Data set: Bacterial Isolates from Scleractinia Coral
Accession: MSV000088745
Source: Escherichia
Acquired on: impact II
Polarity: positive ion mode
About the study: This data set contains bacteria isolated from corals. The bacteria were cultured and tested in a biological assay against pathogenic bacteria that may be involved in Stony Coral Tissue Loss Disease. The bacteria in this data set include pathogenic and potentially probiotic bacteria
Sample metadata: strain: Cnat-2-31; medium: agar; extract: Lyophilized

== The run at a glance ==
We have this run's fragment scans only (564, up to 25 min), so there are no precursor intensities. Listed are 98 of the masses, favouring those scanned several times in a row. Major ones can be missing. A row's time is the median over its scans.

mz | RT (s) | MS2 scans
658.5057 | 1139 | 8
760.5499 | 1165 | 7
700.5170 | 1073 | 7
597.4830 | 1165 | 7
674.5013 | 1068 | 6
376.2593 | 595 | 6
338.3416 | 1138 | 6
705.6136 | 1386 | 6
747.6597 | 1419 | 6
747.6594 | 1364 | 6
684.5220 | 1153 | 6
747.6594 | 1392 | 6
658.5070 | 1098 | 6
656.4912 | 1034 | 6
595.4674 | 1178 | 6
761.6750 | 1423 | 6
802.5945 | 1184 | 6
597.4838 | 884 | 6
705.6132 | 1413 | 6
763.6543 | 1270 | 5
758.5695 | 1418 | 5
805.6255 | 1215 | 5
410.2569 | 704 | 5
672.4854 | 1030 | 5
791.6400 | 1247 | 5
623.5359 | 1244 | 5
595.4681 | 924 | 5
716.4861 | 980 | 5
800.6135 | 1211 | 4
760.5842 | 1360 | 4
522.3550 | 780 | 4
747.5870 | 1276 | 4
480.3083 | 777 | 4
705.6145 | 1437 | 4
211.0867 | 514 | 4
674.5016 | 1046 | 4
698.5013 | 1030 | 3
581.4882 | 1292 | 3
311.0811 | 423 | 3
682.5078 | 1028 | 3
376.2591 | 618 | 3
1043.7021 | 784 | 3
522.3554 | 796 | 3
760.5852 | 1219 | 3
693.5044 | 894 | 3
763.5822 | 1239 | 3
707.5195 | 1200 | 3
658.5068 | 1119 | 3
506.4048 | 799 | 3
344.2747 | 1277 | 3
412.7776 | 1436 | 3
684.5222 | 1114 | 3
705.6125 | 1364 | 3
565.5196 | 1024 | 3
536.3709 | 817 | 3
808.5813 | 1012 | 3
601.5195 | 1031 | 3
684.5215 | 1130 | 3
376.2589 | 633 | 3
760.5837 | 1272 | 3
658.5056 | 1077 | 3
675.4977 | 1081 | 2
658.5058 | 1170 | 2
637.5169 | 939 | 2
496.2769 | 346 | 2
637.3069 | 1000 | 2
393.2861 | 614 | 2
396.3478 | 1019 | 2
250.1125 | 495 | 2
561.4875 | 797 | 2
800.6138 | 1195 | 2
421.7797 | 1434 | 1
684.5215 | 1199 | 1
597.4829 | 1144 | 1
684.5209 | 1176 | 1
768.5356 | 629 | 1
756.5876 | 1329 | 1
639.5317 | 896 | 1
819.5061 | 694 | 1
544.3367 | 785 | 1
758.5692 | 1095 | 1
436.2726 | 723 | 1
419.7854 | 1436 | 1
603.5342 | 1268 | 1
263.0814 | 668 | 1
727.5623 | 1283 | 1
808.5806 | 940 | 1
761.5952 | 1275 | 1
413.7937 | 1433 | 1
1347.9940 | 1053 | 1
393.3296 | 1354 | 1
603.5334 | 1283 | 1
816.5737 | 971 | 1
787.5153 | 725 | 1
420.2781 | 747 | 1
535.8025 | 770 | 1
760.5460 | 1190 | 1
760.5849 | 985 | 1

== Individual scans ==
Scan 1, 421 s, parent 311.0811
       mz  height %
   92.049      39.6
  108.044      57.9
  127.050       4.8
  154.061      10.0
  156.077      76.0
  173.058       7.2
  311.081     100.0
C12H14N4O4S, seen as [M+H]+. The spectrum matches Sulfadimethoxine, COc1cc(NS(=O)(=O)c2ccc(N)cc2)nc(OC)n1 (MSI level 2). Class: Benzenoids / Benzene and substituted derivatives.
Annotated peaks:
m/z 92.049 C6H6N+
m/z 108.044 C6H6NO+
m/z 127.050 C5H7N2O2+
m/z 154.061 C6H8N3O2+
m/z 156.077 C6H10N3O2+
m/z 311.081 C12H15N4O4S+ (precursor)

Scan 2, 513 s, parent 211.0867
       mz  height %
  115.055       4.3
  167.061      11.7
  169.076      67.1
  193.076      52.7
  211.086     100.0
[M+H]+ of C13H10N2O, probably 1-acetyl beta carboline, CC(=O)c1nccc2c1[nH]c1ccccc12. Confidence 0.74.
Chance of each structure for C13H10N2O [M+H]+:
1-acetyl beta carboline, CC(=O)c1nccc2c1[nH]c1ccccc12 (0.74)
1-(3H-benzo[e]benzimidazol-2-yl)ethanone, CC(=O)c1nc2c(ccc3ccccc32)[nH]1 (0.05)
something else (0.21)
Annotated peaks:
m/z 115.055 C9H7+ loss of C4H4N2O
m/z 167.061 C11H7N2+ loss of C2H4O
m/z 169.076 C11H9N2+ loss of C2H2O
m/z 193.076 C13H9N2+ loss of H2O
m/z 211.086 C13H11N2O+ (precursor)

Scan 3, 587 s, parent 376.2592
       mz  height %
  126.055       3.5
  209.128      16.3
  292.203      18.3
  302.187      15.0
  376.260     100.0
Ion C21H34N3O3+, likely [M+H]+ of C21H33N3O3; structure open. Confidence 0.85.
Chance of each structure for C21H33N3O3 [M+H]+:
CC(C)(C)C(=O)Nc1cc(NC(=O)C(C)(C)C)cc(NC(=O)C(C)(C)C)c1 (0.45)
N-[3,5-bis(2-methylbutanoylamino)phenyl]-2-methylbutanamide, CCC(C)C(=O)Nc1cc(NC(=O)C(C)CC)cc(NC(=O)C(C)CC)c1 (0.07)
CC(C)(C)C(=O)Nc1ccc(NC(=O)C(C)(C)C)c(NC(=O)C(C)(C)C)c1 (0.04)
N-[3,5-bis(3-methylbutanoylamino)phenyl]-3-methylbutanamide, CC(C)CC(=O)Nc1cc(NC(=O)CC(C)C)cc(NC(=O)CC(C)C)c1 (0.04)
something else (0.40)
Annotated peaks:
m/z 126.055 C6H8NO2+
m/z 209.128 C11H17N2O2+
m/z 292.203 C18H28O3+•
m/z 302.187 C17H24N3O2+ loss of C4H10O
m/z 376.260 C21H34N3O3+ (precursor)

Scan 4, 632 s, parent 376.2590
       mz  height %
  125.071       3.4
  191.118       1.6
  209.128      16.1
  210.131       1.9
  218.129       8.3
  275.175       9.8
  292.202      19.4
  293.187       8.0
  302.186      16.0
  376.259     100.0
Tentatively CC(C)(C)C(=O)Nc1cc(NC(=O)C(C)(C)C)cc(NC(=O)C(C)(C)C)c1 (C21H33N3O3, [M+H]+). Confidence 0.70. Class: Benzene and substituted derivatives.
Chance of each structure for C21H33N3O3 [M+H]+:
CC(C)(C)C(=O)Nc1cc(NC(=O)C(C)(C)C)cc(NC(=O)C(C)(C)C)c1 (0.70)
something else (0.30)
Annotated peaks:
m/z 125.071 C6H9N2O+
m/z 191.118 C11H15N2O+
m/z 209.128 C11H17N2O2+
m/z 218.129 C12H16N3O+
m/z 275.175 C16H23N2O2+
m/z 292.202 C16H26N3O2+ loss of C5H8O
m/z 293.187 C16H25N2O3+ loss of C5H9N
m/z 302.186 C17H24N3O2+ loss of C4H10O
m/z 376.259 C21H34N3O3+ (precursor)

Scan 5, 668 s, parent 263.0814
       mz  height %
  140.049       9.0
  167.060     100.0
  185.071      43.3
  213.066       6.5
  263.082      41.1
Tentatively furan-2-yl(9H-pyrido[3,4-b]indol-1-yl)methanone, O=C(c1ccco1)c1nccc2c1[nH]c1ccccc12 (C16H10N2O2, [M+H]+). Confidence 0.66.
Chance of each structure for C16H10N2O2 [M+H]+:
furan-2-yl(9H-pyrido[3,4-b]indol-1-yl)methanone, O=C(c1ccco1)c1nccc2c1[nH]c1ccccc12 (0.66)
furan-2-yl(pyrrolo[1,2-a]quinoxalin-4-yl)methanone, O=C(c1ccco1)c1nc2ccccc2n2cccc12 (0.03)
something else (0.31)
Annotated peaks:
m/z 140.049 C10H6N+
m/z 167.060 C11H7N2+ loss of C5H4O2
m/z 213.066 C12H9N2O2+ loss of C4H2
m/z 263.082 C16H11N2O2+ (precursor)

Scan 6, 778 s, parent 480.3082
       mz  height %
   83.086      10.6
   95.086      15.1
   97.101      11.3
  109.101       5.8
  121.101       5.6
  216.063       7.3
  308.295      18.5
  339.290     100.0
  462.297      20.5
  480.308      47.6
LPE 18:1, C23H46NO7P, [M+H]+; lysophosphatidylethanolamine by its class-specific fragments.
Annotated peaks:
m/z 83.086 C6H11+
m/z 95.086 C7H11+
m/z 97.101 C7H13+
m/z 109.101 C8H13+
m/z 121.101 C9H13+
m/z 216.063 C5H15NO6P+
m/z 308.295 C20H38NO+
m/z 339.290 C21H39O3+
m/z 462.297 C23H45NO6P+ loss of H2O
m/z 480.308 C23H47NO7P+ (precursor)

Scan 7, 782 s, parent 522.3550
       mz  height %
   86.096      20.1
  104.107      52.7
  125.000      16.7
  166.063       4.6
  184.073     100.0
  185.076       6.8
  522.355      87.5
lysophosphatidylcholine; LPC 18:1; C26H52NO7P; [M+H]+. The chain is known only by its carbons and double bonds.
Annotated peaks:
m/z 86.096 C5H12N+
m/z 104.107 C5H14NO+
m/z 125.000 C2H6O4P+
m/z 166.063 C5H13NO3P+
m/z 184.073 C5H15NO4P+
m/z 522.355 C26H53NO7P+ (precursor)

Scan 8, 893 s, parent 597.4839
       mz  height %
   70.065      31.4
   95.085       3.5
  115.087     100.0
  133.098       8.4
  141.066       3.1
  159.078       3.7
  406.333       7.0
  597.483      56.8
Ion C34H65N2O6+, likely [M+H]+ of C34H64N2O6; structure open. Confidence 0.93. Class: Carboxylic acids and derivatives.
Annotated peaks:
m/z 70.065 C4H8N+
m/z 115.087 C5H11N2O+
m/z 133.098 C5H13N2O2+
m/z 406.333 C25H44NO3+
m/z 597.483 C34H65N2O6+ (precursor)

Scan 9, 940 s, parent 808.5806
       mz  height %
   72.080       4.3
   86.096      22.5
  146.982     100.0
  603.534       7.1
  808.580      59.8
Probably PC 36:2, C44H84NO8P, as [M+Na]+. Confidence 0.81.
Annotated peaks:
m/z 72.080 C4H10N+
m/z 86.096 C5H12N+
m/z 146.982 C2H5NaO4P+
m/z 808.580 C44H84NNaO8P+ (precursor)

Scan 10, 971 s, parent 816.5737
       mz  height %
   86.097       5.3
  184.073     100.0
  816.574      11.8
Probably PC 36:3;O2, C44H82NO10P, as [M+H]+. Confidence 0.88.
Annotated peaks:
m/z 86.097 C5H12N+
m/z 184.073 C5H15NO4P+
m/z 816.574 C44H83NO10P+ (precursor)

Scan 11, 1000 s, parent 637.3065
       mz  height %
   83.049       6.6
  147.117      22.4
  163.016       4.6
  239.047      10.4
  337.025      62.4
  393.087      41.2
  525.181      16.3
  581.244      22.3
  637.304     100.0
Tentatively CC(C)(C)c1ccc(OP2(=O)OCC3(CO2)COP(=O)(Oc2ccc(C(C)(C)C)cc2C(C)(C)C)OC3)c(C(C)(C)C)c1 (C33H50O8P2, [M+H]+). Confidence 0.63.
Chance of each structure for C33H50O8P2 [M+H]+:
CC(C)(C)c1ccc(OP2(=O)OCC3(CO2)COP(=O)(Oc2ccc(C(C)(C)C)cc2C(C)(C)C)OC3)c(C(C)(C)C)c1 (0.63)
something else (0.37)
Annotated peaks:
m/z 83.049 C5H7O+
m/z 147.117 C11H15+
m/z 239.047 C11H12O4P+
m/z 393.087 C15H23O8P2+
m/z 525.181 C25H35O8P2+
m/z 581.244 C29H43O8P2+ loss of C4H8
m/z 637.304 C33H51O8P2+ (precursor)

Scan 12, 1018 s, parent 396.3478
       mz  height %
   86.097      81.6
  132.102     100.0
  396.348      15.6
Lipid FA 18:1 amide of leucine (C24H45NO3, [M+H]+); chains and positions are not fixed. Confidence 0.99.
Annotated peaks:
m/z 86.097 C5H12N+
m/z 132.102 C6H14NO2+
m/z 396.348 C24H46NO3+ (precursor)

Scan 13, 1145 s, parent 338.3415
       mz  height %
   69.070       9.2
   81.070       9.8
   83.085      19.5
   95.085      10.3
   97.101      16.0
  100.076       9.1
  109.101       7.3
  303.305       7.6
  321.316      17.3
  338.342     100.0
C22H43NO, [M+H]+: FA 22:1 amide or an isomer (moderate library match). Belongs to fatty acid amide.
Annotated peaks:
m/z 69.070 C5H9+
m/z 81.070 C6H9+
m/z 83.085 C6H11+
m/z 95.085 C7H11+
m/z 97.101 C7H13+
m/z 100.076 C5H10NO+
m/z 109.101 C8H13+
m/z 303.305 C22H39+ loss of H2O + NH3
m/z 321.316 C22H41O+ loss of NH3
m/z 338.342 C22H44NO+ (precursor)

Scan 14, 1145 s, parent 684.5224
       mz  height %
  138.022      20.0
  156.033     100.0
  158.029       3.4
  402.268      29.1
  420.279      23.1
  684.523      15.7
Ion C39H74NO6S+, likely [M+H]+ of C39H73NO6S; structure open. Confidence 0.74.
Chance of each structure for C39H73NO6S [M+H]+:
CCCCCCCCC=CCCCCCCCC(=O)NC(COC(=O)CCCCCCCC=CCCCCCCCC)CS(=O)(=O)O (in silico) (0.08)
CCCCCCCCC=CCCCCCCCC(=O)N(CC(O)CS(=O)(=O)O)C(=O)CCCCCCCC=CCCCCCCCC (in silico) (0.03)
something else (0.89)
Annotated peaks:
m/z 138.022 C3H8NO3S+
m/z 156.033 C3H10NO4S+
m/z 402.268 C21H40NO4S+
m/z 420.279 C21H42NO5S+
m/z 684.523 C39H74NO6S+ (precursor)

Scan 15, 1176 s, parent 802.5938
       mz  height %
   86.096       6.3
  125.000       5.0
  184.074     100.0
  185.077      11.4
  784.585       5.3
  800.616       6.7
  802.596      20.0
Lipid PC 36:2;O (C44H84NO9P, [M+H]+); chains and positions are not fixed. Confidence 0.93.
Annotated peaks:
m/z 86.096 C5H12N+
m/z 125.000 C2H6O4P+
m/z 184.074 C5H15NO4P+
m/z 784.585 C44H83NO8P+ loss of H2O
m/z 802.596 C44H85NO9P+ (precursor)

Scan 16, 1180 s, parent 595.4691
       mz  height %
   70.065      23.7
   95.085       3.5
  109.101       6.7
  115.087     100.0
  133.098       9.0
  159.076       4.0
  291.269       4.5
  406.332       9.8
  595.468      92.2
Ion C34H63N2O6+, likely [M+H]+ of C34H62N2O6; structure open. Confidence 0.81.
Annotated peaks:
m/z 70.065 C4H8N+
m/z 109.101 C8H13+
m/z 115.087 C5H11N2O+
m/z 133.098 C5H13N2O2+
m/z 291.269 C20H35O+
m/z 406.332 C25H44NO3+
m/z 595.468 C34H63N2O6+ (precursor)

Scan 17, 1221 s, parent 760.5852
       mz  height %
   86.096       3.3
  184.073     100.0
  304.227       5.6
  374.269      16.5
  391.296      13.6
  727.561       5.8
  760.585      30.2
PC 34:1, C42H82NO8P, [M+H]+; phosphatidylcholine by its class-specific fragments.
Annotated peaks:
m/z 184.073 C5H15NO4P+
m/z 304.227 C19H30NO2+
m/z 374.269 C23H36NO3+
m/z 391.296 C21H44O4P+
m/z 760.585 C42H83NO8P+ (precursor)

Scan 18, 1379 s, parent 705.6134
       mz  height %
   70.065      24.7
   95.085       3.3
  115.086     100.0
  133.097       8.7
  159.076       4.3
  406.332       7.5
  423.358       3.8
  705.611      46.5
Ion C43H81N2O5+, likely [M+H]+ of C43H80N2O5; structure open. Confidence 0.99.
Chance of each structure for C43H80N2O5 [M+H]+:
CCCCCCCCC=CCCCCCCCC(=O)OC(C=CCCCCCCCC)CCCCCCCCC(=O)NC(CCCN)C(=O)O (0.17)
CCCCCCCCC=CCCCCCCCC(=O)OC(CCCCCCCC=CCCCCCCCC)CC(=O)NC(CCCN)C(=O)O (in silico) (0.08)
CCCCCCC=CCC=CCCCCCCCCCC(=O)OC(CCCCCCCC)CCCCCCCC(=O)NC(CCCN)C(=O)O (0.04)
something else (0.71)
Annotated peaks:
m/z 70.065 C4H8N+
m/z 115.086 C5H11N2O+
m/z 133.097 C5H13N2O2+
m/z 159.076 C6H11N2O3+
m/z 406.332 C25H44NO3+
m/z 705.611 C43H81N2O5+ (precursor)

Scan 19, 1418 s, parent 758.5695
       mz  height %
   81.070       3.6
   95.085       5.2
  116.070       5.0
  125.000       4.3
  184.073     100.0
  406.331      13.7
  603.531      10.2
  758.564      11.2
Lipid: PC 34:2 (C42H80NO8P, [M+H]+). Only the total of carbons and double bonds is known.
Annotated peaks:
m/z 95.085 C7H11+
m/z 116.070 C5H10NO2+
m/z 125.000 C2H6O4P+
m/z 184.073 C5H15NO4P+
m/z 406.331 C25H44NO3+
m/z 758.564 C42H81NO8P+ (precursor)

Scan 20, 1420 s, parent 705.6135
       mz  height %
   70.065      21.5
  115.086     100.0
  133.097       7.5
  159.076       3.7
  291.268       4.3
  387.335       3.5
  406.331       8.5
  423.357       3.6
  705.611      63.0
Ion C43H81N2O5+, likely [M+H]+ of C43H80N2O5; structure open. Confidence 0.92. Class: Carboxylic acids and derivatives.
Chance of each structure for C43H80N2O5 [M+H]+:
CCCCCCCCC=CCCCCCCCC(=O)OC(CCCCCCCC=CCCCCCCCC)CC(=O)NC(CCCN)C(=O)O (in silico) (0.19)
CCCCCCCCC=CCCCCCCCC(=O)OC(C=CCCCCCCCC)CCCCCCCCC(=O)NC(CCCN)C(=O)O (0.06)
something else (0.75)
Annotated peaks:
m/z 70.065 C4H8N+
m/z 115.086 C5H11N2O+
m/z 133.097 C5H13N2O2+
m/z 291.268 C20H35O+
m/z 406.331 C25H44NO3+
m/z 705.611 C43H81N2O5+ (precursor)

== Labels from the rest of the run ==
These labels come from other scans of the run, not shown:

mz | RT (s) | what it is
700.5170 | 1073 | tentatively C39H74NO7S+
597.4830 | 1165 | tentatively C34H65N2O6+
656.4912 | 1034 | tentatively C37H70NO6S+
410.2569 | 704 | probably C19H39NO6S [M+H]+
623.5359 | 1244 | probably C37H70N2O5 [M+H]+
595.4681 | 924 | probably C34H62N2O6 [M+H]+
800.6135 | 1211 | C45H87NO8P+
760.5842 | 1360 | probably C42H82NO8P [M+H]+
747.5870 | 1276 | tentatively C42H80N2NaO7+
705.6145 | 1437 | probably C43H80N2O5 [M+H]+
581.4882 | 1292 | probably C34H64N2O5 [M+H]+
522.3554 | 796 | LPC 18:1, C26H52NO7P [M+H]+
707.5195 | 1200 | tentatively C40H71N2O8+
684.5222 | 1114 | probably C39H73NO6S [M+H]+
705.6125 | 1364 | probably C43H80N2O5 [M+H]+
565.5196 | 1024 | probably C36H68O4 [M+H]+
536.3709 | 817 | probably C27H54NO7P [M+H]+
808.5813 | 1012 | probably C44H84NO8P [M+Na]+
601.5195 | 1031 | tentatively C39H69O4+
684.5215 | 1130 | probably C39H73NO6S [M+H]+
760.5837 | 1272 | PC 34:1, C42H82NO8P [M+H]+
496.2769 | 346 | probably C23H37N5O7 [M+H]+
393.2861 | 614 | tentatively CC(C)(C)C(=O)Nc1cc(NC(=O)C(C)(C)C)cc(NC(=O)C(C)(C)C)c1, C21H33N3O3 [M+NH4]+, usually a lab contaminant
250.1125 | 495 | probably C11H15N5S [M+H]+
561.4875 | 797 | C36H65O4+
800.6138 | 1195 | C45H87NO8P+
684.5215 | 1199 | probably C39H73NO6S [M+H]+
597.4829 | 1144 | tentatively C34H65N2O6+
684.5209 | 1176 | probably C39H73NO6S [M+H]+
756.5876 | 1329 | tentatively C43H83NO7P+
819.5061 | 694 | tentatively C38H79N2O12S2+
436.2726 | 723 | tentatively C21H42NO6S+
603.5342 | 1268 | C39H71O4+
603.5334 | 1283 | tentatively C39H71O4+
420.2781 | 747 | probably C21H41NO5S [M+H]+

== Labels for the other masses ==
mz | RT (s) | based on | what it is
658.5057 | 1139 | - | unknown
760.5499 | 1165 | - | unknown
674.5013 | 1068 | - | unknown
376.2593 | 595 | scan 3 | probably C21H33N3O3 [M+H]+
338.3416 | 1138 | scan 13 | tentatively FA 22:1 amide or an isomer, C22H43NO [M+H]+, usually a lab contaminant
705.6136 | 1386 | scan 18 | probably C43H80N2O5 [M+H]+
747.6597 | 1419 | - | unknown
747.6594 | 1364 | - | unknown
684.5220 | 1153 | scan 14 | probably C39H73NO6S [M+H]+
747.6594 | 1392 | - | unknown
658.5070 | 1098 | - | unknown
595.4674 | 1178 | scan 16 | probably C34H62N2O6 [M+H]+
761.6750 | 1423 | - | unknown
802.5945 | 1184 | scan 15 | PC 36:2;O, C44H84NO9P [M+H]+
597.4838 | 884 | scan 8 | probably C34H64N2O6 [M+H]+
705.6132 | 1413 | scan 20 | probably C43H80N2O5 [M+H]+
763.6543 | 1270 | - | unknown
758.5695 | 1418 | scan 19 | PC 34:2, C42H80NO8P [M+H]+
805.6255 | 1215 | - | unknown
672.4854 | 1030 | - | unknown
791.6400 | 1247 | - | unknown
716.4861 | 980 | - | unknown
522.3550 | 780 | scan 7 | LPC 18:1, C26H52NO7P [M+H]+
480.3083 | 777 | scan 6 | LPE 18:1, C23H46NO7P [M+H]+
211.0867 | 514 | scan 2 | likely 1-acetyl beta carboline, C13H10N2O [M+H]+
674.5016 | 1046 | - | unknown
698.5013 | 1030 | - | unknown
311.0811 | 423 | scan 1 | putatively Sulfadimethoxine, C12H14N4O4S [M+H]+, often an added standard
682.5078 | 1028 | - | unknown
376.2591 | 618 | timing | probably [M+H]+ of the molecule that gives 393.2861 (C21H33N3O3), usually a lab contaminant
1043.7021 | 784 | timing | probably [2M+H]+ of the molecule that gives 522.3550 (LPC 18:1)
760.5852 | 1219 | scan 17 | PC 34:1, C42H82NO8P [M+H]+
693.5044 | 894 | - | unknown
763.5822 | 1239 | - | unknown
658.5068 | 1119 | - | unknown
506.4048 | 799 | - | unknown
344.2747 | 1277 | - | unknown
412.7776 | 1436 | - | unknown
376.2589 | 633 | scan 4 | tentatively CC(C)(C)C(=O)Nc1cc(NC(=O)C(C)(C)C)cc(NC(=O)C(C)(C)C)c1, C21H33N3O3 [M+H]+, usually a lab contaminant
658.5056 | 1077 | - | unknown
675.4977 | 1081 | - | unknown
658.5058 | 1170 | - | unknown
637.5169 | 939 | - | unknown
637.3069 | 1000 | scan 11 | tentatively CC(C)(C)c1ccc(OP2(=O)OCC3(CO2)COP(=O)(Oc2ccc(C(C)(C)C)cc2C(C)(C)C)OC3)c(C(C)(C)C)c1, C33H50O8P2 [M+H]+, usually a lab contaminant
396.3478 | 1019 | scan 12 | FA 18:1 amide of leucine, C24H45NO3 [M+H]+
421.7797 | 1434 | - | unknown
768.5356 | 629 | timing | probably [2M+NH4]+ of the molecule that gives 376.2589 (C21H33N3O3), usually a lab contaminant
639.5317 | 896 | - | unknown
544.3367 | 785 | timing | probably [M+Na]+ of the molecule that gives 522.3550 (LPC 18:1)
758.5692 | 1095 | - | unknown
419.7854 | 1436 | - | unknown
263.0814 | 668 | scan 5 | tentatively furan-2-yl(9H-pyrido[3,4-b]indol-1-yl)methanone, C16H10N2O2 [M+H]+
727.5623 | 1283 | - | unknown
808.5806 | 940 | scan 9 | likely PC 36:2, C44H84NO8P [M+Na]+
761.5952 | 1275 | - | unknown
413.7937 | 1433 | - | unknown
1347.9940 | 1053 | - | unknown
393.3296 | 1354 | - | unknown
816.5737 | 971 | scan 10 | likely PC 36:3;O2, C44H82NO10P [M+H]+
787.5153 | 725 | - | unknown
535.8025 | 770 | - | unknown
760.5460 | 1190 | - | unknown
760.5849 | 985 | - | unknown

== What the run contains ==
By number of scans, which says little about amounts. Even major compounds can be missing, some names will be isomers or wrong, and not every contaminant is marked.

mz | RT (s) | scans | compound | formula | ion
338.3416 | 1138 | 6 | tentatively FA 22:1 amide or an isomer, usually a lab contaminant | C22H43NO | [M+H]+
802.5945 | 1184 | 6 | PC 36:2;O | C44H84NO9P | [M+H]+
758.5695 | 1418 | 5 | PC 34:2 | C42H80NO8P | [M+H]+
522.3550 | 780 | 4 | LPC 18:1 | C26H52NO7P | [M+H]+
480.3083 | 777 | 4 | LPE 18:1 | C23H46NO7P | [M+H]+
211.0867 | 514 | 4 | likely 1-acetyl beta carboline | C13H10N2O | [M+H]+
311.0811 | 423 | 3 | putatively Sulfadimethoxine, often an added standard | C12H14N4O4S | [M+H]+
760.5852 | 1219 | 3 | PC 34:1 | C42H82NO8P | [M+H]+
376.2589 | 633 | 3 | tentatively CC(C)(C)C(=O)Nc1cc(NC(=O)C(C)(C)C)cc(NC(=O)C(C)(C)C)c1, usually a lab contaminant | C21H33N3O3 | [M+H]+
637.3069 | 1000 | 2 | tentatively CC(C)(C)c1ccc(OP2(=O)OCC3(CO2)COP(=O)(Oc2ccc(C(C)(C)C)cc2C(C)(C)C)OC3)c(C(C)(C)C)c1, usually a lab contaminant | C33H50O8P2 | [M+H]+
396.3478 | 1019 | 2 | FA 18:1 amide of leucine | C24H45NO3 | [M+H]+
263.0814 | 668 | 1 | tentatively furan-2-yl(9H-pyrido[3,4-b]indol-1-yl)methanone | C16H10N2O2 | [M+H]+
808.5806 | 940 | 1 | likely PC 36:2 | C44H84NO8P | [M+Na]+
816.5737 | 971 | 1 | likely PC 36:3;O2 | C44H82NO10P | [M+H]+